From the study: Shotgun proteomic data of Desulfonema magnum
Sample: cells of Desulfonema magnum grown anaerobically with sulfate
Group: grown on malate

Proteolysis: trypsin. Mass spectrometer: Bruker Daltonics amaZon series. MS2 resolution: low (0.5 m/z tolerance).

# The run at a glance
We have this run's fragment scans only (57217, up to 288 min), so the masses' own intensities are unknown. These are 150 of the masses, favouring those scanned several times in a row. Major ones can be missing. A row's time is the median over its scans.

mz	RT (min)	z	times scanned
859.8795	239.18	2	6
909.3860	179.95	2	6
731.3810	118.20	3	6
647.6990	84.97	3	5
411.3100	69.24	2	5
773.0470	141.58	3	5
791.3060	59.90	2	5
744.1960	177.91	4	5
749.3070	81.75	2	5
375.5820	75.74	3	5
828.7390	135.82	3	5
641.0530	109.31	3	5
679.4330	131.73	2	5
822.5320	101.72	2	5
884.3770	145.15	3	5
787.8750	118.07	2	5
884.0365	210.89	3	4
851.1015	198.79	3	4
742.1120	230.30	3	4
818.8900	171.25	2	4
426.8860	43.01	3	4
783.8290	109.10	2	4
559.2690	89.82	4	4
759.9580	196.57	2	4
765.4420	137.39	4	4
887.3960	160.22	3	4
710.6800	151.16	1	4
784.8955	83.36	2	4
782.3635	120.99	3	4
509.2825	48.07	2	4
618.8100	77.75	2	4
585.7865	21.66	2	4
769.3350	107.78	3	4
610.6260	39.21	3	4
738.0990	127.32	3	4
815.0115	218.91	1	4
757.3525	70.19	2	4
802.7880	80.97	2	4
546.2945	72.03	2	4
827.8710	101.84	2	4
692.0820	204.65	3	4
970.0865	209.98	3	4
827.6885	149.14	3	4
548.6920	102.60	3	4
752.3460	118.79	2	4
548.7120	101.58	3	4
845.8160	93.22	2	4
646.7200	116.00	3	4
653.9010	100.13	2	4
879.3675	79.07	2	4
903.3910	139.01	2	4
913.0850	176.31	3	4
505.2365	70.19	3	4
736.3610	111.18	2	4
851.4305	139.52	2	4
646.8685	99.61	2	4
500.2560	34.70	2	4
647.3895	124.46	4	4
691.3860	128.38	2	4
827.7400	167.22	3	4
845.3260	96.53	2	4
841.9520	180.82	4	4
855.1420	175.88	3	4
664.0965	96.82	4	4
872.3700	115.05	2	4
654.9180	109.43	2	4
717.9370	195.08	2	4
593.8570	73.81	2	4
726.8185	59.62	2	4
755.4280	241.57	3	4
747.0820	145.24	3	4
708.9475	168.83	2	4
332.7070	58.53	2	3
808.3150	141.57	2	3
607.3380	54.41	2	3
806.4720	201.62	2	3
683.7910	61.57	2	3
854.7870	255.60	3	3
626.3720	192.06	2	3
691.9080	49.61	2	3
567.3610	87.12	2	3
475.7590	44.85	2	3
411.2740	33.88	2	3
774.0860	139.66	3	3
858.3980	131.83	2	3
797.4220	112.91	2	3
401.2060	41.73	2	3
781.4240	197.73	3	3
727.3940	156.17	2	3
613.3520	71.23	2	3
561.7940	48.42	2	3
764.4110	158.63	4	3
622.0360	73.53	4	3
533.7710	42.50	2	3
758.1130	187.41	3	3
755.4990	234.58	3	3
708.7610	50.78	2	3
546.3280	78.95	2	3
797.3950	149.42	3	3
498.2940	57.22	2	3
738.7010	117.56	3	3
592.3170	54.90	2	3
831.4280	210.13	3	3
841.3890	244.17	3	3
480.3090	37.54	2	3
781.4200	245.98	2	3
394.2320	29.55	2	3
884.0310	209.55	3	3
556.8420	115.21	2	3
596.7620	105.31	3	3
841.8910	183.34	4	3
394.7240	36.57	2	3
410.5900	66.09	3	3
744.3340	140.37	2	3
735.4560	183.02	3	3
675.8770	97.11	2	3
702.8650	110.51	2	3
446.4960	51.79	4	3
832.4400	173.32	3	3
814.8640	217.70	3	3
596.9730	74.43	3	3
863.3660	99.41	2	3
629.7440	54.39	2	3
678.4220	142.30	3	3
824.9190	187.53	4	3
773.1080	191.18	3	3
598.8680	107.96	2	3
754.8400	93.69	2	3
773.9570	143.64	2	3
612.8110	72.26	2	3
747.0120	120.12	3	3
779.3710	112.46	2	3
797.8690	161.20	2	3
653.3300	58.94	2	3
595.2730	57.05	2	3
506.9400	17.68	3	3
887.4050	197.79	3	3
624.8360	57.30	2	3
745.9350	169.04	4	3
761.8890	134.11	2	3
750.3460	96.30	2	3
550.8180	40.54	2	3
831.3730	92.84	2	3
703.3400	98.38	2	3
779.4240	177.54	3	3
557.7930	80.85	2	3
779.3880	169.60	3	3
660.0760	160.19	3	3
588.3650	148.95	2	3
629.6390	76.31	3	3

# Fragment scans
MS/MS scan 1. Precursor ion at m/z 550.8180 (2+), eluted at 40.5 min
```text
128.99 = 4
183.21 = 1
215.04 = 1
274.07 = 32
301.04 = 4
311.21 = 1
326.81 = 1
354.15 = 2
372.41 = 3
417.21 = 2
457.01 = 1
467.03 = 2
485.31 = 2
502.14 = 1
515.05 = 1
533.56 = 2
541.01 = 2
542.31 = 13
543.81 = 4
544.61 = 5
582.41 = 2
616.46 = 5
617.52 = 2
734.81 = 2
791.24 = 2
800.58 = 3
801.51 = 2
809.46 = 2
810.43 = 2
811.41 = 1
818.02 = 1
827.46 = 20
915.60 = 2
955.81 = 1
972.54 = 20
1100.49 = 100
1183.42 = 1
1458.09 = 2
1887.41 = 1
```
Likeliest peptide: KGDAINVEVR
Confidence: high
Assignments:
```text
128.99 = 4 [?]
183.21 = 1 [?]
215.04 = 1 [?]
274.07 = 32 [y2]
301.04 = 4 [b3]
311.21 = 1 [?]
326.81 = 1 [?]
354.15 = 2 [?]
372.41 = 3 [b4]
417.21 = 2 [?]
457.01 = 1 [?]
467.03 = 2 [?]
485.31 = 2 [?]
502.14 = 1 [?]
515.05 = 1 [?]
533.56 = 2 [?]
541.01 = 2 [?]
542.31 = 13 [?]
543.81 = 4 [?]
544.61 = 5 [?]
582.41 = 2 [?]
616.46 = 5 [y5]
617.52 = 2 [y5 isotope]
734.81 = 2 [?]
791.24 = 2 [?]
800.58 = 3 [y7]
801.51 = 2 [y7 isotope]
809.46 = 2 [b8-H2O]
810.43 = 2 [?]
811.41 = 1 [?]
818.02 = 1 [?]
827.46 = 20 [b8]
915.60 = 2 [?]
955.81 = 1 [?]
972.54 = 20 [y9]
1100.49 = 100 [?]
1183.42 = 1 [?]
1458.09 = 2 [?]
1887.41 = 1 [?]
```

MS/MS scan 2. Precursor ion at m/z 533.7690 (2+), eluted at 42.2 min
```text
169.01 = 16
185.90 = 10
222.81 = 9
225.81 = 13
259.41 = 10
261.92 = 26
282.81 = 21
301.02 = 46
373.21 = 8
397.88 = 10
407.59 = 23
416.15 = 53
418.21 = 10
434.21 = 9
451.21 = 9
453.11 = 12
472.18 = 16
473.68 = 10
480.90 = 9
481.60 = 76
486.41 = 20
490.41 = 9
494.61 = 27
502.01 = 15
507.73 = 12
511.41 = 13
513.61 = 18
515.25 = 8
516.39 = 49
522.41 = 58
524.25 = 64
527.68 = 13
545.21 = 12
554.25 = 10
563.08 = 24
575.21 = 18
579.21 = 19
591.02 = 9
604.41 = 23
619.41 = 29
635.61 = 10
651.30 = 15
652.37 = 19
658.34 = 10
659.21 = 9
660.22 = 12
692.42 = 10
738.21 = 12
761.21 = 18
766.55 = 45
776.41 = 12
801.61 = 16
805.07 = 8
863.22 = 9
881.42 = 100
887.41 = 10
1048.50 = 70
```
Likeliest peptide: GKDDELFSR
Confidence: high
Assignments:
```text
169.01 = 16 [b2-NH3]
185.90 = 10 [?]
222.81 = 9 [?]
225.81 = 13 [?]
259.41 = 10 [?]
261.92 = 26 [y4++ or y2]
282.81 = 21 [?]
301.02 = 46 [b3]
373.21 = 8 [?]
397.88 = 10 [?]
407.59 = 23 [?]
416.15 = 53 [b4]
418.21 = 10 [?]
434.21 = 9 [?]
451.21 = 9 [?]
453.11 = 12 [?]
472.18 = 16 [?]
473.68 = 10 [?]
480.90 = 9 [?]
481.60 = 76 [?]
486.41 = 20 [?]
490.41 = 9 [?]
494.61 = 27 [?]
502.01 = 15 [?]
507.73 = 12 [?]
511.41 = 13 [?]
513.61 = 18 [?]
515.25 = 8 [?]
516.39 = 49 [?]
522.41 = 58 [y4]
524.25 = 64 [?]
527.68 = 13 [?]
545.21 = 12 [b5]
554.25 = 10 [?]
563.08 = 24 [?]
575.21 = 18 [?]
579.21 = 19 [?]
591.02 = 9 [?]
604.41 = 23 [?]
619.41 = 29 [?]
635.61 = 10 [?]
651.30 = 15 [y5]
652.37 = 19 [?]
658.34 = 10 [b6]
659.21 = 9 [?]
660.22 = 12 [?]
692.42 = 10 [?]
738.21 = 12 [?]
761.21 = 18 [?]
766.55 = 45 [y6]
776.41 = 12 [?]
801.61 = 16 [?]
805.07 = 8 [?]
863.22 = 9 [?]
881.42 = 100 [y7]
887.41 = 10 [?]
1048.50 = 70 [?]
```

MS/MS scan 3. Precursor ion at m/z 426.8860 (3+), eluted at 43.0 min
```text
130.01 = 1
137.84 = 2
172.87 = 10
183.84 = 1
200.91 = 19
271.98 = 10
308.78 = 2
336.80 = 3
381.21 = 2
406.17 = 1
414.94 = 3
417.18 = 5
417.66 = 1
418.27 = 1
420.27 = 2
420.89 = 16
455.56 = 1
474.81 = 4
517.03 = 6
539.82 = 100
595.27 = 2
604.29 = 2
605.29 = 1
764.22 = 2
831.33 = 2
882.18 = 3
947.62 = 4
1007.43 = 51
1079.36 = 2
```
Likeliest peptide: AEAPYDDIKEK
Confidence: high
Assignments:
```text
130.01 = 1 [?]
137.84 = 2 [?]
172.87 = 10 [a2]
183.84 = 1 [?]
200.91 = 19 [b2]
271.98 = 10 [b3]
308.78 = 2 [?]
336.80 = 3 [?]
381.21 = 2 [?]
406.17 = 1 [?]
414.94 = 3 [?]
417.18 = 5 [?]
417.66 = 1 [?]
418.27 = 1 [?]
420.27 = 2 [?]
420.89 = 16 [parent-H2O+++]
455.56 = 1 [?]
474.81 = 4 [?]
517.03 = 6 [y4]
539.82 = 100 [y9++]
595.27 = 2 [?]
604.29 = 2 [?]
605.29 = 1 [?]
764.22 = 2 [?]
831.33 = 2 [?]
882.18 = 3 [?]
947.62 = 4 [?]
1007.43 = 51 [y8]
1079.36 = 2 [?]
```

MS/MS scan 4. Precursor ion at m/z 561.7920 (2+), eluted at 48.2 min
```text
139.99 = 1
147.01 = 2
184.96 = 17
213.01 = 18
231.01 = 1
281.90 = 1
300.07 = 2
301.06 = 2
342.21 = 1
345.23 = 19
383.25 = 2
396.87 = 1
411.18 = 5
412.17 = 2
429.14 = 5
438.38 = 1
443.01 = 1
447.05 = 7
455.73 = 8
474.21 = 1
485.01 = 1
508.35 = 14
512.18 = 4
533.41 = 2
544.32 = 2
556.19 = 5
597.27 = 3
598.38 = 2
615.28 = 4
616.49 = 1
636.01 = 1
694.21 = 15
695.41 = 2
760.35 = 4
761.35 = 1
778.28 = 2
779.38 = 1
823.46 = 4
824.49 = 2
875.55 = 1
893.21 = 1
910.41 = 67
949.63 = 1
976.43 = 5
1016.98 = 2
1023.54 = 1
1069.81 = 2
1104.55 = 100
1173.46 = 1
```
Likeliest peptide: VLSEGEYPTK
Confidence: high
Assignments:
```text
139.99 = 1 [?]
147.01 = 2 [y1]
184.96 = 17 [a2]
213.01 = 18 [b2]
231.01 = 1 [?]
281.90 = 1 [?]
300.07 = 2 [?]
301.06 = 2 [?]
342.21 = 1 [?]
345.23 = 19 [y3]
383.25 = 2 [?]
396.87 = 1 [?]
411.18 = 5 [b4-H2O]
412.17 = 2 [b4-H2O isotope]
429.14 = 5 [b4]
438.38 = 1 [?]
443.01 = 1 [?]
447.05 = 7 [?]
455.73 = 8 [y8++]
474.21 = 1 [?]
485.01 = 1 [?]
508.35 = 14 [y4]
512.18 = 4 [y9++]
533.41 = 2 [?]
544.32 = 2 [?]
556.19 = 5 [?]
597.27 = 3 [b6-H2O]
598.38 = 2 [?]
615.28 = 4 [b6]
616.49 = 1 [?]
636.01 = 1 [?]
694.21 = 15 [y6]
695.41 = 2 [y6 isotope]
760.35 = 4 [b7-H2O]
761.35 = 1 [b7-H2O isotope]
778.28 = 2 [?]
779.38 = 1 [?]
823.46 = 4 [y7]
824.49 = 2 [y7 isotope]
875.55 = 1 [?]
893.21 = 1 [?]
910.41 = 67 [y8]
949.63 = 1 [?]
976.43 = 5 [b9]
1016.98 = 2 [?]
1023.54 = 1 [?]
1069.81 = 2 [?]
1104.55 = 100 [?]
1173.46 = 1 [?]
```

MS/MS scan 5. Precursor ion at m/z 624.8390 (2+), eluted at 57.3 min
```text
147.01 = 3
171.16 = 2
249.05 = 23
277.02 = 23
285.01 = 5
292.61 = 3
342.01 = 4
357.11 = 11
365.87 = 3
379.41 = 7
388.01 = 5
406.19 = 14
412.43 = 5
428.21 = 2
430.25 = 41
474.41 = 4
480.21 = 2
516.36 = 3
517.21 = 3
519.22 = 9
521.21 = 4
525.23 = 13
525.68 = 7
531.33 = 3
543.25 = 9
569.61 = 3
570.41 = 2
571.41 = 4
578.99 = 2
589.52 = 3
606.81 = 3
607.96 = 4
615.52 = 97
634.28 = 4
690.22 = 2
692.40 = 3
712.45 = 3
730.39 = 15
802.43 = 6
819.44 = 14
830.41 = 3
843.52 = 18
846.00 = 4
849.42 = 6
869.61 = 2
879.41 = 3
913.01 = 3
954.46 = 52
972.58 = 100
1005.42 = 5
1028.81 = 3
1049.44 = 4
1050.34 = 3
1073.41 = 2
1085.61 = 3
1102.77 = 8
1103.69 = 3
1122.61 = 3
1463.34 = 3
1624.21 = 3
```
Likeliest peptide: YIELDGKPSVK
Confidence: high
Assignments:
```text
147.01 = 3 [y1]
171.16 = 2 [?]
249.05 = 23 [a2]
277.02 = 23 [b2]
285.01 = 5 [?]
292.61 = 3 [?]
342.01 = 4 [?]
357.11 = 11 [y7-H2O++ or y7-NH3++]
365.87 = 3 [y7++]
379.41 = 7 [?]
388.01 = 5 [?]
406.19 = 14 [b3]
412.43 = 5 [?]
428.21 = 2 [?]
430.25 = 41 [y4]
474.41 = 4 [?]
480.21 = 2 [?]
516.36 = 3 [?]
517.21 = 3 [?]
519.22 = 9 [b4]
521.21 = 4 [?]
525.23 = 13 [?]
525.68 = 7 [?]
531.33 = 3 [?]
543.25 = 9 [?]
569.61 = 3 [?]
570.41 = 2 [?]
571.41 = 4 [?]
578.99 = 2 [?]
589.52 = 3 [?]
606.81 = 3 [?]
607.96 = 4 [?]
615.52 = 97 [y6]
634.28 = 4 [b5]
690.22 = 2 [?]
692.40 = 3 [?]
712.45 = 3 [y7-H2O]
730.39 = 15 [y7]
802.43 = 6 [b7-NH3]
819.44 = 14 [b7]
830.41 = 3 [?]
843.52 = 18 [y8]
846.00 = 4 [?]
849.42 = 6 [?]
869.61 = 2 [?]
879.41 = 3 [?]
913.01 = 3 [?]
954.46 = 52 [?]
972.58 = 100 [y9]
1005.42 = 5 [?]
1028.81 = 3 [?]
1049.44 = 4 [?]
1050.34 = 3 [?]
1073.41 = 2 [?]
1085.61 = 3 [?]
1102.77 = 8 [?]
1103.69 = 3 [?]
1122.61 = 3 [?]
1463.34 = 3 [?]
1624.21 = 3 [?]
```

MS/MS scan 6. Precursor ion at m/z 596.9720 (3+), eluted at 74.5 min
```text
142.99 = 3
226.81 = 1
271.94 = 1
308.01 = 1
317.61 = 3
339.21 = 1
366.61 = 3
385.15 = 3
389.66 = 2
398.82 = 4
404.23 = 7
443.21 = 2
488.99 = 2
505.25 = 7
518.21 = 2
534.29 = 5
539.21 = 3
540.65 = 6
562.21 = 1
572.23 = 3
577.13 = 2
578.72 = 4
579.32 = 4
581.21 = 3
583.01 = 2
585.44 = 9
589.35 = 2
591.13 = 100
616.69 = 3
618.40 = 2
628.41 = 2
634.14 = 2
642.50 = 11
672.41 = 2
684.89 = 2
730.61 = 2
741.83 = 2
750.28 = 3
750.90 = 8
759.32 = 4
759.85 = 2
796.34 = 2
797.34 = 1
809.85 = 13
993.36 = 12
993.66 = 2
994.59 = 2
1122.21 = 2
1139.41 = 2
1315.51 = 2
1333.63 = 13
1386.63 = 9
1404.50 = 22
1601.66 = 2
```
Likeliest peptide: GITIATAHVEYQTDNR
Confidence: high
Assignments:
```text
142.99 = 3 [a2]
226.81 = 1 [?]
271.94 = 1 [?]
308.01 = 1 [?]
317.61 = 3 [?]
339.21 = 1 [?]
366.61 = 3 [?]
385.15 = 3 [b4]
389.66 = 2 [?]
398.82 = 4 [y6++]
404.23 = 7 [y3]
443.21 = 2 [?]
488.99 = 2 [?]
505.25 = 7 [y4]
518.21 = 2 [?]
534.29 = 5 [?]
539.21 = 3 [b6-H2O]
540.65 = 6 [?]
562.21 = 1 [?]
572.23 = 3 [?]
577.13 = 2 [?]
578.72 = 4 [b11++]
579.32 = 4 [?]
581.21 = 3 [y9++]
583.01 = 2 [?]
585.44 = 9 [?]
589.35 = 2 [?]
591.13 = 100 [parent-H2O+++]
616.69 = 3 [y10++]
618.40 = 2 [?]
628.41 = 2 [b7]
634.14 = 2 [?]
642.50 = 11 [b12++]
672.41 = 2 [?]
684.89 = 2 [?]
730.61 = 2 [?]
741.83 = 2 [?]
750.28 = 3 [y13-H2O++]
750.90 = 8 [b14++]
759.32 = 4 [y13++]
759.85 = 2 [?]
796.34 = 2 [y6]
797.34 = 1 [y6 isotope]
809.85 = 13 [y14++]
993.36 = 12 [b10]
993.66 = 2 [?]
994.59 = 2 [?]
1122.21 = 2 [?]
1139.41 = 2 [?]
1315.51 = 2 [?]
1333.63 = 13 [y11]
1386.63 = 9 [y12-H2O]
1404.50 = 22 [y12]
1601.66 = 2 [y14-NH3]
```

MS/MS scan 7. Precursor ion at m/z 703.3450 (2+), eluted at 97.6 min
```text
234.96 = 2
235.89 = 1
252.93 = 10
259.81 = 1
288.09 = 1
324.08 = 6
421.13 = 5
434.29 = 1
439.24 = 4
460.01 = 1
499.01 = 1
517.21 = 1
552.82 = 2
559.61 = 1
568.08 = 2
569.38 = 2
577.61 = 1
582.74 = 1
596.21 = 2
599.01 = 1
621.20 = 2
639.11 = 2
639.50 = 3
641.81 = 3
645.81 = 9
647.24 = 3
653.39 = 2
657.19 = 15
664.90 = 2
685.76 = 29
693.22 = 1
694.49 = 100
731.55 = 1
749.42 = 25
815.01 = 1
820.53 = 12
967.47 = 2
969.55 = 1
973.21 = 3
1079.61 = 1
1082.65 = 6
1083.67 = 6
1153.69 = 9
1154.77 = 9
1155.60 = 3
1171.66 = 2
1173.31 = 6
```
Likeliest peptide: DHADFAPAFSLSK
Confidence: high
Assignments:
```text
234.96 = 2 [?]
235.89 = 1 [?]
252.93 = 10 [b2]
259.81 = 1 [?]
288.09 = 1 [?]
324.08 = 6 [b3]
421.13 = 5 [b4-H2O]
434.29 = 1 [?]
439.24 = 4 [b4]
460.01 = 1 [?]
499.01 = 1 [?]
517.21 = 1 [?]
552.82 = 2 [?]
559.61 = 1 [?]
568.08 = 2 [?]
569.38 = 2 [?]
577.61 = 1 [?]
582.74 = 1 [?]
596.21 = 2 [?]
599.01 = 1 [?]
621.20 = 2 [?]
639.11 = 2 [?]
639.50 = 3 [b6-H2O]
641.81 = 3 [?]
645.81 = 9 [y12++]
647.24 = 3 [?]
653.39 = 2 [?]
657.19 = 15 [b6]
664.90 = 2 [?]
685.76 = 29 [?]
693.22 = 1 [?]
694.49 = 100 [parent-H2O++]
731.55 = 1 [?]
749.42 = 25 [y7]
815.01 = 1 [?]
820.53 = 12 [y8]
967.47 = 2 [?]
969.55 = 1 [?]
973.21 = 3 [?]
1079.61 = 1 [?]
1082.65 = 6 [y10]
1083.67 = 6 [?]
1153.69 = 9 [y11]
1154.77 = 9 [b11-H2O]
1155.60 = 3 [b11-H2O isotope]
1171.66 = 2 [?]
1173.31 = 6 [?]
```

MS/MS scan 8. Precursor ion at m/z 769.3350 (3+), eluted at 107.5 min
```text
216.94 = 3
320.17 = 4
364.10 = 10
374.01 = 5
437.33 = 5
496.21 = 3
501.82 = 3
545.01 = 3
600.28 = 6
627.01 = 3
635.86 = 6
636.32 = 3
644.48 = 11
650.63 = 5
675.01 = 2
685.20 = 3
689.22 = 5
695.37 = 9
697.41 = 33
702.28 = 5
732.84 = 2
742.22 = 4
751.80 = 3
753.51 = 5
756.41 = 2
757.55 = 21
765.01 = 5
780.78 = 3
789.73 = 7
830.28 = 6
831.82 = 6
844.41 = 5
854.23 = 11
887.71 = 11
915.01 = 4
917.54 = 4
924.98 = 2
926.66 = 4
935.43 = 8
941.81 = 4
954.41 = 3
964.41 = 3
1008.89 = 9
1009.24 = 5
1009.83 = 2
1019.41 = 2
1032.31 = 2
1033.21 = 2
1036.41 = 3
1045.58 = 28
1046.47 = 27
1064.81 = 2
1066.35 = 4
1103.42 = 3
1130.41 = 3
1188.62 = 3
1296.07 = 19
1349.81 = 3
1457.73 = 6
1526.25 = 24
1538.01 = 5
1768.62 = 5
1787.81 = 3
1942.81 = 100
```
Likeliest peptide: SEFPALEEDQKDSTEYFDR
Confidence: high
Assignments:
```text
216.94 = 3 [b2]
320.17 = 4 [?]
364.10 = 10 [b3]
374.01 = 5 [?]
437.33 = 5 [y3]
496.21 = 3 [?]
501.82 = 3 [?]
545.01 = 3 [?]
600.28 = 6 [y4]
627.01 = 3 [?]
635.86 = 6 [y10-H2O++]
636.32 = 3 [?]
644.48 = 11 [y10++]
650.63 = 5 [?]
675.01 = 2 [?]
685.20 = 3 [?]
689.22 = 5 [?]
695.37 = 9 [b12++]
697.41 = 33 [y17+++]
702.28 = 5 [y11++]
732.84 = 2 [?]
742.22 = 4 [?]
751.80 = 3 [?]
753.51 = 5 [?]
756.41 = 2 [b7-H2O]
757.55 = 21 [?]
765.01 = 5 [?]
780.78 = 3 [?]
789.73 = 7 [?]
830.28 = 6 [y6]
831.82 = 6 [?]
844.41 = 5 [?]
854.23 = 11 [b15++]
887.71 = 11 [y14++]
915.01 = 4 [?]
917.54 = 4 [y7]
924.98 = 2 [?]
926.66 = 4 [?]
935.43 = 8 [b16++]
941.81 = 4 [?]
954.41 = 3 [?]
964.41 = 3 [?]
1008.89 = 9 [b17++]
1009.24 = 5 [?]
1009.83 = 2 [?]
1019.41 = 2 [?]
1032.31 = 2 [y8]
1033.21 = 2 [?]
1036.41 = 3 [y17-H2O++]
1045.58 = 28 [y17++]
1046.47 = 27 [?]
1064.81 = 2 [?]
1066.35 = 4 [b18++]
1103.42 = 3 [?]
1130.41 = 3 [?]
1188.62 = 3 [?]
1296.07 = 19 [?]
1349.81 = 3 [?]
1457.73 = 6 [?]
1526.25 = 24 [?]
1538.01 = 5 [?]
1768.62 = 5 [?]
1787.81 = 3 [?]
1942.81 = 100 [y16]
```

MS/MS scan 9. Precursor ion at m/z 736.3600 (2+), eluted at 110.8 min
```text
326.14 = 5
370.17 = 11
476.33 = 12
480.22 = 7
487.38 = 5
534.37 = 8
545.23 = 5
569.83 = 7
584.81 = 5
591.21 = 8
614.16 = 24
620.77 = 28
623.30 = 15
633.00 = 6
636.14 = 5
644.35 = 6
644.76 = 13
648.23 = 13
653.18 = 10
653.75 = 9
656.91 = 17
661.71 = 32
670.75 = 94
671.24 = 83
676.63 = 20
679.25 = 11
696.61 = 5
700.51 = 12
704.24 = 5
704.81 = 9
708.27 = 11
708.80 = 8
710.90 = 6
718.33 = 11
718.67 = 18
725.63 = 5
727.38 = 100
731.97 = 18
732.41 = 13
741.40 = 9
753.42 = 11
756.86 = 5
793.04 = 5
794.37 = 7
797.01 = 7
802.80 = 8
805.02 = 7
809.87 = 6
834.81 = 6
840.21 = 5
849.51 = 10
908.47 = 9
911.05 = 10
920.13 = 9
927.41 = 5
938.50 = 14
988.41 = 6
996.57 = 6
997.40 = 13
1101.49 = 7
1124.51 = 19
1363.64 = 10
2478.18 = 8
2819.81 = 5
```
Likeliest peptide: ALGEYGEEFKDTL
Confidence: high
Assignments:
```text
326.14 = 5 [?]
370.17 = 11 [?]
476.33 = 12 [y4]
480.22 = 7 [?]
487.38 = 5 [?]
534.37 = 8 [b5]
545.23 = 5 [?]
569.83 = 7 [?]
584.81 = 5 [?]
591.21 = 8 [b6]
614.16 = 24 [?]
620.77 = 28 [b11++]
623.30 = 15 [y5]
633.00 = 6 [?]
636.14 = 5 [?]
644.35 = 6 [?]
644.76 = 13 [y11++]
648.23 = 13 [?]
653.18 = 10 [?]
653.75 = 9 [?]
656.91 = 17 [?]
661.71 = 32 [b12-H2O++]
670.75 = 94 [b12++]
671.24 = 83 [?]
676.63 = 20 [?]
679.25 = 11 [?]
696.61 = 5 [?]
700.51 = 12 [?]
704.24 = 5 [?]
704.81 = 9 [?]
708.27 = 11 [?]
708.80 = 8 [?]
710.90 = 6 [?]
718.33 = 11 [?]
718.67 = 18 [?]
725.63 = 5 [?]
727.38 = 100 [parent-H2O++]
731.97 = 18 [?]
732.41 = 13 [?]
741.40 = 9 [?]
753.42 = 11 [?]
756.86 = 5 [?]
793.04 = 5 [?]
794.37 = 7 [?]
797.01 = 7 [?]
802.80 = 8 [?]
805.02 = 7 [?]
809.87 = 6 [?]
834.81 = 6 [?]
840.21 = 5 [?]
849.51 = 10 [b8]
908.47 = 9 [?]
911.05 = 10 [?]
920.13 = 9 [?]
927.41 = 5 [?]
938.50 = 14 [y8]
988.41 = 6 [?]
996.57 = 6 [b9]
997.40 = 13 [?]
1101.49 = 7 [y9]
1124.51 = 19 [b10]
1363.64 = 10 [?]
2478.18 = 8 [?]
2819.81 = 5 [?]
```

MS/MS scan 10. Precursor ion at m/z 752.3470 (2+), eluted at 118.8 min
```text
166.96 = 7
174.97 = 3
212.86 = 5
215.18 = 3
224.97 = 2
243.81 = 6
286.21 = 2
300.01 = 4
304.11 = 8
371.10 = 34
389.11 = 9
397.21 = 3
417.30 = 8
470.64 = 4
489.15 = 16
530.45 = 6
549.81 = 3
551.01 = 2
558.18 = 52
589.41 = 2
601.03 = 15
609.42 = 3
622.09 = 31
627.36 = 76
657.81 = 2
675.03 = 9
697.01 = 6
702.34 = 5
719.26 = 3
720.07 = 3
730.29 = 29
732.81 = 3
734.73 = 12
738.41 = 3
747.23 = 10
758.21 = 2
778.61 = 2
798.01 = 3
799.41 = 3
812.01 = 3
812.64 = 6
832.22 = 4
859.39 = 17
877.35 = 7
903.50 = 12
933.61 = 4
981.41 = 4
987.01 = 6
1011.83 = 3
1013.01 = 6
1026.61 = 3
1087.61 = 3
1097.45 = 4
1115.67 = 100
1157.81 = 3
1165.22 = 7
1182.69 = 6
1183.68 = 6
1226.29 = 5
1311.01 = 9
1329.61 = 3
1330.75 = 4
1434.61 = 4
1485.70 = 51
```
Likeliest peptide: EMQPDFEPILER
Confidence: high
Assignments:
```text
166.96 = 7 [?]
174.97 = 3 [?]
212.86 = 5 [?]
215.18 = 3 [?]
224.97 = 2 [?]
243.81 = 6 [?]
286.21 = 2 [y2-H2O]
300.01 = 4 [?]
304.11 = 8 [y2]
371.10 = 34 [b3-H2O]
389.11 = 9 [b3]
397.21 = 3 [?]
417.30 = 8 [y3]
470.64 = 4 [?]
489.15 = 16 [?]
530.45 = 6 [y4]
549.81 = 3 [?]
551.01 = 2 [?]
558.18 = 52 [y9++]
589.41 = 2 [?]
601.03 = 15 [?]
609.42 = 3 [y5-H2O]
622.09 = 31 [y10++]
627.36 = 76 [y5]
657.81 = 2 [?]
675.03 = 9 [?]
697.01 = 6 [?]
702.34 = 5 [?]
719.26 = 3 [?]
720.07 = 3 [?]
730.29 = 29 [b6-H2O]
732.81 = 3 [?]
734.73 = 12 [?]
738.41 = 3 [y6-H2O]
747.23 = 10 [?]
758.21 = 2 [?]
778.61 = 2 [?]
798.01 = 3 [?]
799.41 = 3 [?]
812.01 = 3 [?]
812.64 = 6 [?]
832.22 = 4 [?]
859.39 = 17 [b7-H2O]
877.35 = 7 [b7]
903.50 = 12 [y7]
933.61 = 4 [?]
981.41 = 4 [?]
987.01 = 6 [?]
1011.83 = 3 [?]
1013.01 = 6 [?]
1026.61 = 3 [?]
1087.61 = 3 [b9]
1097.45 = 4 [?]
1115.67 = 100 [y9]
1157.81 = 3 [?]
1165.22 = 7 [?]
1182.69 = 6 [b10-H2O]
1183.68 = 6 [?]
1226.29 = 5 [?]
1311.01 = 9 [?]
1329.61 = 3 [b11]
1330.75 = 4 [?]
1434.61 = 4 [?]
1485.70 = 51 [?]
```

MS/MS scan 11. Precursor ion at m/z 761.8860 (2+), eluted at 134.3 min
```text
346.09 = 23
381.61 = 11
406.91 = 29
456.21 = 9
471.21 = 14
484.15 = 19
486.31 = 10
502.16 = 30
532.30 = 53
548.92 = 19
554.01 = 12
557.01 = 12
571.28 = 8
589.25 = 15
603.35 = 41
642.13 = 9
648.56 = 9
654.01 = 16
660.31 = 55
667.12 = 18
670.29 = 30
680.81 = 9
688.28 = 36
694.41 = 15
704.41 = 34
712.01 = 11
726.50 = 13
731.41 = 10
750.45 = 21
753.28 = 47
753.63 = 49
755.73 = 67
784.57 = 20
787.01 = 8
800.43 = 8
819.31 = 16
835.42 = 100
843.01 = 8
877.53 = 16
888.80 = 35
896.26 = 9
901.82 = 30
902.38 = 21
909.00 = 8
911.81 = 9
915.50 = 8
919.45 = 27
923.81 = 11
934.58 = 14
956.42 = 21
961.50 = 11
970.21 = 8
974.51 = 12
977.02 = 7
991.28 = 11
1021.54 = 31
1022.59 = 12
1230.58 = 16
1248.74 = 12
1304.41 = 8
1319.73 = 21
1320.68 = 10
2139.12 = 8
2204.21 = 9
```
Likeliest peptide: DSEGLSVMTAWAAGK
Confidence: high
Assignments:
```text
346.09 = 23 [y4]
381.61 = 11 [?]
406.91 = 29 [?]
456.21 = 9 [?]
471.21 = 14 [?]
484.15 = 19 [b5-H2O]
486.31 = 10 [?]
502.16 = 30 [b5]
532.30 = 53 [y5]
548.92 = 19 [?]
554.01 = 12 [?]
557.01 = 12 [?]
571.28 = 8 [b6-H2O]
589.25 = 15 [b6]
603.35 = 41 [y6]
642.13 = 9 [?]
648.56 = 9 [?]
654.01 = 16 [?]
660.31 = 55 [?]
667.12 = 18 [?]
670.29 = 30 [b7-H2O]
680.81 = 9 [?]
688.28 = 36 [b7]
694.41 = 15 [?]
704.41 = 34 [y7]
712.01 = 11 [?]
726.50 = 13 [?]
731.41 = 10 [?]
750.45 = 21 [?]
753.28 = 47 [parent-H2O++]
753.63 = 49 [?]
755.73 = 67 [?]
784.57 = 20 [?]
787.01 = 8 [?]
800.43 = 8 [?]
819.31 = 16 [b8]
835.42 = 100 [y8]
843.01 = 8 [?]
877.53 = 16 [?]
888.80 = 35 [?]
896.26 = 9 [?]
901.82 = 30 [?]
902.38 = 21 [b9-H2O]
909.00 = 8 [?]
911.81 = 9 [?]
915.50 = 8 [?]
919.45 = 27 [?]
923.81 = 11 [?]
934.58 = 14 [y9]
956.42 = 21 [?]
961.50 = 11 [?]
970.21 = 8 [?]
974.51 = 12 [?]
977.02 = 7 [?]
991.28 = 11 [?]
1021.54 = 31 [y10]
1022.59 = 12 [y10 isotope]
1230.58 = 16 [b12-H2O]
1248.74 = 12 [?]
1304.41 = 8 [?]
1319.73 = 21 [b13]
1320.68 = 10 [y13]
2139.12 = 8 [?]
2204.21 = 9 [?]
```

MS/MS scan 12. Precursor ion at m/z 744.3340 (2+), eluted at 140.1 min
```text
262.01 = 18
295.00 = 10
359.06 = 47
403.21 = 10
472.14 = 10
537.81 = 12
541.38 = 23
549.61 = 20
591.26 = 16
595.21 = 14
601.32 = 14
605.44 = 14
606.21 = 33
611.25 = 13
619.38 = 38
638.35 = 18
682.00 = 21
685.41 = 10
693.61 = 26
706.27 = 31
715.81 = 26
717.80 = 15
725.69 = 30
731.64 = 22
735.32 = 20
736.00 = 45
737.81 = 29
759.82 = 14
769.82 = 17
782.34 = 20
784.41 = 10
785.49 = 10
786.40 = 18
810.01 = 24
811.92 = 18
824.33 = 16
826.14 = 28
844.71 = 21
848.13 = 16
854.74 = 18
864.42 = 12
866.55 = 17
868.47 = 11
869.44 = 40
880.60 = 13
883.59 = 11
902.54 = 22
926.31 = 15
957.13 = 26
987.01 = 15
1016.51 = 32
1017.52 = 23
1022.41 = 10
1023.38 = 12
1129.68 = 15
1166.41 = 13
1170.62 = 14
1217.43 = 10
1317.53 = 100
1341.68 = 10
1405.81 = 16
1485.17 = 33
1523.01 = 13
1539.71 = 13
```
Likeliest peptide: DGWLFYTDEVDK
Confidence: high
Assignments:
```text
262.01 = 18 [y2]
295.00 = 10 [?]
359.06 = 47 [b3]
403.21 = 10 [?]
472.14 = 10 [b4]
537.81 = 12 [?]
541.38 = 23 [?]
549.61 = 20 [?]
591.26 = 16 [a5]
595.21 = 14 [?]
601.32 = 14 [b5-H2O]
605.44 = 14 [y5]
606.21 = 33 [?]
611.25 = 13 [?]
619.38 = 38 [b5]
638.35 = 18 [?]
682.00 = 21 [?]
685.41 = 10 [?]
693.61 = 26 [?]
706.27 = 31 [y6]
715.81 = 26 [?]
717.80 = 15 [?]
725.69 = 30 [?]
731.64 = 22 [?]
735.32 = 20 [parent-H2O++]
736.00 = 45 [?]
737.81 = 29 [?]
759.82 = 14 [?]
769.82 = 17 [?]
782.34 = 20 [b6]
784.41 = 10 [?]
785.49 = 10 [?]
786.40 = 18 [?]
810.01 = 24 [?]
811.92 = 18 [?]
824.33 = 16 [?]
826.14 = 28 [?]
844.71 = 21 [?]
848.13 = 16 [?]
854.74 = 18 [?]
864.42 = 12 [?]
866.55 = 17 [?]
868.47 = 11 [?]
869.44 = 40 [y7]
880.60 = 13 [?]
883.59 = 11 [b7]
902.54 = 22 [?]
926.31 = 15 [?]
957.13 = 26 [?]
987.01 = 15 [?]
1016.51 = 32 [y8]
1017.52 = 23 [y8 isotope]
1022.41 = 10 [?]
1023.38 = 12 [?]
1129.68 = 15 [y9]
1166.41 = 13 [?]
1170.62 = 14 [?]
1217.43 = 10 [?]
1317.53 = 100 [?]
1341.68 = 10 [b11]
1405.81 = 16 [?]
1485.17 = 33 [?]
1523.01 = 13 [?]
1539.71 = 13 [?]
```

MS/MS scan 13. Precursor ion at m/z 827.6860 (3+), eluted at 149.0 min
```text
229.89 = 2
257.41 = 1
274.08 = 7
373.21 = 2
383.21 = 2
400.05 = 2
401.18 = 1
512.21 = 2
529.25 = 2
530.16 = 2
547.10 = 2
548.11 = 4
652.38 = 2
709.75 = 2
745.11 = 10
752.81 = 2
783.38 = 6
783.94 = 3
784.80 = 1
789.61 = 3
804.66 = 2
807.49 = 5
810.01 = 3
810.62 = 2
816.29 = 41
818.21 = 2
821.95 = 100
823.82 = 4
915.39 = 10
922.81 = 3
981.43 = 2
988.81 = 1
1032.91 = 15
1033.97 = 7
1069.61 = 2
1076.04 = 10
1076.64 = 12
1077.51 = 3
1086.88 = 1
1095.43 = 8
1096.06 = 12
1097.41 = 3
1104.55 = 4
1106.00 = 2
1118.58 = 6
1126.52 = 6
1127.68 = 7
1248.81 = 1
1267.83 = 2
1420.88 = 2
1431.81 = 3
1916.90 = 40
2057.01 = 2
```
Likeliest peptide: DNTSFSYTFDEIATDHTFDVR
Confidence: high
Assignments:
```text
229.89 = 2 [b2]
257.41 = 1 [?]
274.08 = 7 [y2]
373.21 = 2 [?]
383.21 = 2 [?]
400.05 = 2 [?]
401.18 = 1 [?]
512.21 = 2 [?]
529.25 = 2 [?]
530.16 = 2 [?]
547.10 = 2 [b5-H2O]
548.11 = 4 [b5-NH3]
652.38 = 2 [?]
709.75 = 2 [?]
745.11 = 10 [?]
752.81 = 2 [?]
783.38 = 6 [y13++]
783.94 = 3 [?]
784.80 = 1 [?]
789.61 = 3 [y20+++]
804.66 = 2 [?]
807.49 = 5 [?]
810.01 = 3 [?]
810.62 = 2 [?]
816.29 = 41 [?]
818.21 = 2 [?]
821.95 = 100 [parent-H2O+++]
823.82 = 4 [?]
915.39 = 10 [y15++]
922.81 = 3 [b16++]
981.43 = 2 [?]
988.81 = 1 [?]
1032.91 = 15 [y17++]
1033.97 = 7 [?]
1069.61 = 2 [?]
1076.04 = 10 [y18++]
1076.64 = 12 [?]
1077.51 = 3 [?]
1086.88 = 1 [?]
1095.43 = 8 [b19-H2O++]
1096.06 = 12 [?]
1097.41 = 3 [?]
1104.55 = 4 [b19++]
1106.00 = 2 [?]
1118.58 = 6 [?]
1126.52 = 6 [y19++]
1127.68 = 7 [?]
1248.81 = 1 [?]
1267.83 = 2 [?]
1420.88 = 2 [?]
1431.81 = 3 [?]
1916.90 = 40 [y16]
2057.01 = 2 [?]
```

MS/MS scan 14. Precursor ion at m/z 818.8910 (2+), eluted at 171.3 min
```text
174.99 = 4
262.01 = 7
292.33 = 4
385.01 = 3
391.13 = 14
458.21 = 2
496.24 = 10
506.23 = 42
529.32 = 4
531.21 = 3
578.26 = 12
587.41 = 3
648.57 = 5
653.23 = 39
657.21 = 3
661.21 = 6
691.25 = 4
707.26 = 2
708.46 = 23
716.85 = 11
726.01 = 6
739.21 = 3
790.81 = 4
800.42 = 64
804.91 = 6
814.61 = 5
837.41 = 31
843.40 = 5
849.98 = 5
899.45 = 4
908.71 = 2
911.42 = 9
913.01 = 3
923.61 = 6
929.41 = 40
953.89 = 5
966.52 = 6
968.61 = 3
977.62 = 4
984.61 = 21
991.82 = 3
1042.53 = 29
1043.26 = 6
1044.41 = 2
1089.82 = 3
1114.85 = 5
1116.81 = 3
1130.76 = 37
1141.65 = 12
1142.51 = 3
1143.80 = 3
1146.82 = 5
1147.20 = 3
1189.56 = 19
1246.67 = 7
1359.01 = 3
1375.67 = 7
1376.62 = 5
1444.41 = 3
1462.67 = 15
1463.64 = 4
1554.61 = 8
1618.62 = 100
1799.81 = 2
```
Likeliest peptide: GFYQVLEFFDESR
Confidence: high
Assignments:
```text
174.99 = 4 [y1]
262.01 = 7 [?]
292.33 = 4 [?]
385.01 = 3 [?]
391.13 = 14 [y3]
458.21 = 2 [?]
496.24 = 10 [b4]
506.23 = 42 [y4]
529.32 = 4 [?]
531.21 = 3 [?]
578.26 = 12 [b5-NH3]
587.41 = 3 [?]
648.57 = 5 [?]
653.23 = 39 [y5]
657.21 = 3 [?]
661.21 = 6 [?]
691.25 = 4 [?]
707.26 = 2 [?]
708.46 = 23 [b6]
716.85 = 11 [y11++]
726.01 = 6 [?]
739.21 = 3 [?]
790.81 = 4 [?]
800.42 = 64 [y6]
804.91 = 6 [?]
814.61 = 5 [?]
837.41 = 31 [b7]
843.40 = 5 [?]
849.98 = 5 [?]
899.45 = 4 [?]
908.71 = 2 [?]
911.42 = 9 [y7-H2O]
913.01 = 3 [?]
923.61 = 6 [?]
929.41 = 40 [y7]
953.89 = 5 [?]
966.52 = 6 [b8-H2O]
968.61 = 3 [?]
977.62 = 4 [?]
984.61 = 21 [b8]
991.82 = 3 [?]
1042.53 = 29 [y8]
1043.26 = 6 [?]
1044.41 = 2 [?]
1089.82 = 3 [?]
1114.85 = 5 [?]
1116.81 = 3 [?]
1130.76 = 37 [?]
1141.65 = 12 [y9]
1142.51 = 3 [y9 isotope]
1143.80 = 3 [?]
1146.82 = 5 [?]
1147.20 = 3 [?]
1189.56 = 19 [?]
1246.67 = 7 [b10]
1359.01 = 3 [?]
1375.67 = 7 [b11]
1376.62 = 5 [b11 isotope]
1444.41 = 3 [?]
1462.67 = 15 [b12]
1463.64 = 4 [b12 isotope]
1554.61 = 8 [?]
1618.62 = 100 [?]
1799.81 = 2 [?]
```

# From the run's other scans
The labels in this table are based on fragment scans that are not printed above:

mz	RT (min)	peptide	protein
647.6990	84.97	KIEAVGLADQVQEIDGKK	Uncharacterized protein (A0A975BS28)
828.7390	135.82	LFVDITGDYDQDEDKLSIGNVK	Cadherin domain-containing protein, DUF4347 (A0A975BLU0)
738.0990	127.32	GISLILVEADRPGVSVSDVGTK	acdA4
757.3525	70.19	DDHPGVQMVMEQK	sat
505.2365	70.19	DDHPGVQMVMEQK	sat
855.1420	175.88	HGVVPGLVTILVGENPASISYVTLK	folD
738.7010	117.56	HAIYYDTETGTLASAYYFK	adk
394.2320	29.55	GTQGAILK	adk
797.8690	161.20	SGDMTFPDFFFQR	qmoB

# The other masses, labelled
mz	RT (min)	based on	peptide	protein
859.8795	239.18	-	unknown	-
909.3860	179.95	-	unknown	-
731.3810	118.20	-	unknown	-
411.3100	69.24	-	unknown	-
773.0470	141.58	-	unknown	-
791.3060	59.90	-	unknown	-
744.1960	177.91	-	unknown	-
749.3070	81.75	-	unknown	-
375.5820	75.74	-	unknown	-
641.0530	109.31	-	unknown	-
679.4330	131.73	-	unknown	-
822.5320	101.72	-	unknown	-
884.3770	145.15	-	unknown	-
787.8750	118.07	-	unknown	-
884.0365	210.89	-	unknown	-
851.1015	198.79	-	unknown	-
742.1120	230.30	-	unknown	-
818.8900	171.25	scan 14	GFYQVLEFFDESR	acdA4
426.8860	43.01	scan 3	AEAPYDDIKEK	dsrA
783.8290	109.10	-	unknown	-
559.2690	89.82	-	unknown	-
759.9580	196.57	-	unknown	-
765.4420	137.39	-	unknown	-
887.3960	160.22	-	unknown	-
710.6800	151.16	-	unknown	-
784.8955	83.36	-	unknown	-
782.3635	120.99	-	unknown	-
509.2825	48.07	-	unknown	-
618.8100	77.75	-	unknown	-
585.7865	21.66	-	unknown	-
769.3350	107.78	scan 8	SEFPALEEDQKDSTEYFDR	qmoB
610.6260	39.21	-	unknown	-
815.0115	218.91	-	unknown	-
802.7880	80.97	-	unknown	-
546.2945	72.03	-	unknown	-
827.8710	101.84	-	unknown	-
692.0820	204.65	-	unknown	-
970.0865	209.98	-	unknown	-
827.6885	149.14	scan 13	DNTSFSYTFDEIATDHTFDVR	Bacterial repeat domain-containing protein (A0A975BXQ6)
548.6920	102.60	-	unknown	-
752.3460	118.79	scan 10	EMQPDFEPILER	cdhC
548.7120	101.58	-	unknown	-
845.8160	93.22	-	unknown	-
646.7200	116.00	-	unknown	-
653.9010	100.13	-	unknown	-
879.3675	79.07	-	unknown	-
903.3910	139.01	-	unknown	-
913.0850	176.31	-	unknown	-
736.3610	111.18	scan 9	ALGEYGEEFKDTL	atpA
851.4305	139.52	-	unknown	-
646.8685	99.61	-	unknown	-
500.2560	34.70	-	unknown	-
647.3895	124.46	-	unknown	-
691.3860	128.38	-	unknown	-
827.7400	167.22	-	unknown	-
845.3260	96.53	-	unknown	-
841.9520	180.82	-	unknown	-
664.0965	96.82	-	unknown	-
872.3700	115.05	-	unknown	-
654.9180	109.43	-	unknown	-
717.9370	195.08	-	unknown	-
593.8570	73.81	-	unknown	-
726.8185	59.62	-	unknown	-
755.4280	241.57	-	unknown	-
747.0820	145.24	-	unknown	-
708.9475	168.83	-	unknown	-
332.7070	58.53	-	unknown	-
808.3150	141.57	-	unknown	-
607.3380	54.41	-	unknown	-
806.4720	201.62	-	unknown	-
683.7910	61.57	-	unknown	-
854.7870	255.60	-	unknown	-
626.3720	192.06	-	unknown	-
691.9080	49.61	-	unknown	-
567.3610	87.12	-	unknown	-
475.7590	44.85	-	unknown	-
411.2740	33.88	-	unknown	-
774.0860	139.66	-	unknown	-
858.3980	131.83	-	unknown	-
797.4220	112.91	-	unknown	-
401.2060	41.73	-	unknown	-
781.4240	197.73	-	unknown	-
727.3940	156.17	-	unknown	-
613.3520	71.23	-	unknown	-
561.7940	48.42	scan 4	VLSEGEYPTK	sat
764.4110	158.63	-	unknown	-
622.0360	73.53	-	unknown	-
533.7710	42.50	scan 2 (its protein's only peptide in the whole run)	GKDDELFSR	iorA2 (rests on one peptide)
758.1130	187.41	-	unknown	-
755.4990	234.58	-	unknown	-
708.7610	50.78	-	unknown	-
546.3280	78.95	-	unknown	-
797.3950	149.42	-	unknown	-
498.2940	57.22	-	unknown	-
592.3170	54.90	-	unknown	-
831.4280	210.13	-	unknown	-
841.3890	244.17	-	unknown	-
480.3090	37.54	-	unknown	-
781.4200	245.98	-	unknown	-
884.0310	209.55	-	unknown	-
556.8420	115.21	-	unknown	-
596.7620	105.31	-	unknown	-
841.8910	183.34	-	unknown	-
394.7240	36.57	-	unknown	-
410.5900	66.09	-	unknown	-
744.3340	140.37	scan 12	DGWLFYTDEVDK	AMP-binding enzyme (A0A975BRD5)
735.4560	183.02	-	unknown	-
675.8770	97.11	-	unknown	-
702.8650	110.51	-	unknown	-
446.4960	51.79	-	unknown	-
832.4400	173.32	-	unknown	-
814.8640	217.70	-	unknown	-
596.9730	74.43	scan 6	GITIATAHVEYQTDNR	tuf
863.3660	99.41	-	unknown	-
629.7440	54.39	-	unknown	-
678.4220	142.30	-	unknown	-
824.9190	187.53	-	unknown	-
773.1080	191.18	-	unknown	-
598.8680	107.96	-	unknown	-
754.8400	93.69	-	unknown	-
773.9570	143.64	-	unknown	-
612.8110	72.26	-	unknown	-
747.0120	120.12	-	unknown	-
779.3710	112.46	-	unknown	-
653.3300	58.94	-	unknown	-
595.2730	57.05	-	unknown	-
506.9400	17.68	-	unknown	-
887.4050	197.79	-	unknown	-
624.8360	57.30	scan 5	YIELDGKPSVK	adk
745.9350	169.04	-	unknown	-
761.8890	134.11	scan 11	DSEGLSVMTAWAAGK	cdhE
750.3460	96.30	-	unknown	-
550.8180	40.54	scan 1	KGDAINVEVR	DUF5666 domain-containing protein (A0A975BFF6)
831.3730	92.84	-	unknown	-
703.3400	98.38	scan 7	DHADFAPAFSLSK	aprA
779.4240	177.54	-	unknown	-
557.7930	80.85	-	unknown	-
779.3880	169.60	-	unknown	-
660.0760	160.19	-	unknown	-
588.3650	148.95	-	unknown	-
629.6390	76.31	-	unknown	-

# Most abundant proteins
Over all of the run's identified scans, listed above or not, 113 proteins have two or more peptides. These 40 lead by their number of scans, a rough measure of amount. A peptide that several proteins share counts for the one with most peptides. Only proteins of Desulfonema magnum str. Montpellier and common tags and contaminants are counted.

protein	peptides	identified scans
Adenylate kinase (adk, A0A975BKU8)	8	133
Adenylylsulfate reductase, subunit alpha (aprA, A0A975BU68)	12	56
Chaperonin GroEL (groL, A0A975BVW0)	15	42
ATP synthase subunit alpha (atpA, A0A975BXY0)	15	29
Cadherin domain-containing protein, DUF4347 (dnm_038860, A0A975BLU0)	14	27
sulfate adenylyltransferase (sat, A0A975BU56)	9	26
Acetate--CoA ligase (acsA1, A0A975BJM0)	14	25
ATP synthase subunit beta (atpD, A0A975BXK7)	12	22
Quinone interacting membrane bound oxidoreductase, subunit B (qmoB, A0A975BTP3)	10	19
Elongation factor Tu (tuf, A0A975BGK9)	8	18
Propionate-CoA ligase (prpE2, A0A975BU89)	10	17
Sulfite reductase, dissimilatory-type, subunit beta (dsrB, A0A975GSN7)	6	17
DUF5666 domain-containing protein (dnm_004990, A0A975BFF6)	5	17
Desulfoferrodoxin (dfx, A0A975BW55)	3	17
Bacterial repeat domain-containing protein (dnm_093440, A0A975BXQ6)	9	16
Formate-tetrahydrofolate ligase (fhs, A0A975BTN9)	7	14
Bifunctional protein FolD (folD, A0A975GM66)	8	13
AMP-binding enzyme (dnm_063620, A0A975BRD5)	7	12
GAF domain-containing protein (dnm_049550, A0A975BPD6)	6	12
Serine protein kinase (prkA, A0A975GNY4)	6	9
C4-TRAP dicarboxylate transporter periplasmatic binding protein (dctP2, A0A975BSS9)	6	9
Oxidoreductase domain-containing protein (dnm_073740, A0A975BTD4)	6	9
Carbon monoxide dehydrogenase (cdhA1, A0A975BHE3)	5	9
Rubrerythrin (rbr2, A0A975BWH1)	5	9
Double cache domain-containing protein (dnm_090360, A0A975BX67)	3	9
Pyruvate carboxylase subunit B, PycB-like (dnm_059070, A0A975GQF6)	8	8
Ketol-acid reductoisomerase (ilvC, A0A975GLE7)	6	8
Sulfite reductase, dissimilatory-type, subunit alpha (dsrA, A0A975GRQ8)	5	8
Quinone interacting membrane bound oxidoreductase, subunit A (qmoA, A0A975BUM0)	5	7
Acetyl-CoA decarbonylase/synthase complex, subunit delta (cdhD, A0A975BGJ1)	4	7
TRAP transporter, receptor protein (dnm_038020, A0A975GNH2)	4	7
HTH domain-containing protein, Cro/C1-type (dnm_037060, A0A975GNE3)	4	7
Uncharacterized protein (dnm_066050, A0A975BS28)	4	7
Major cold shock protein (cspA2, A0A975BH51)	4	7
6-oxocyclohex-1-ene-1-carbonyl-CoA hydratase (oah, A0A975BRH0)	2	7
enoyl-CoA hydratase (dnm_055620, A0A975BPW0)	6	6
Fumarate hydratase class I (fumA, A0A975BU05)	5	6
2-isopropylmalate synthase (leuA, A0A975GL81)	5	6
Ion-translocating oxidoreductase complex, subunit C (rnfC2, A0A975GSK6)	5	6
D-3-phosphoglycerate dehydrogenase (serA2, A0A975GS90)	4	6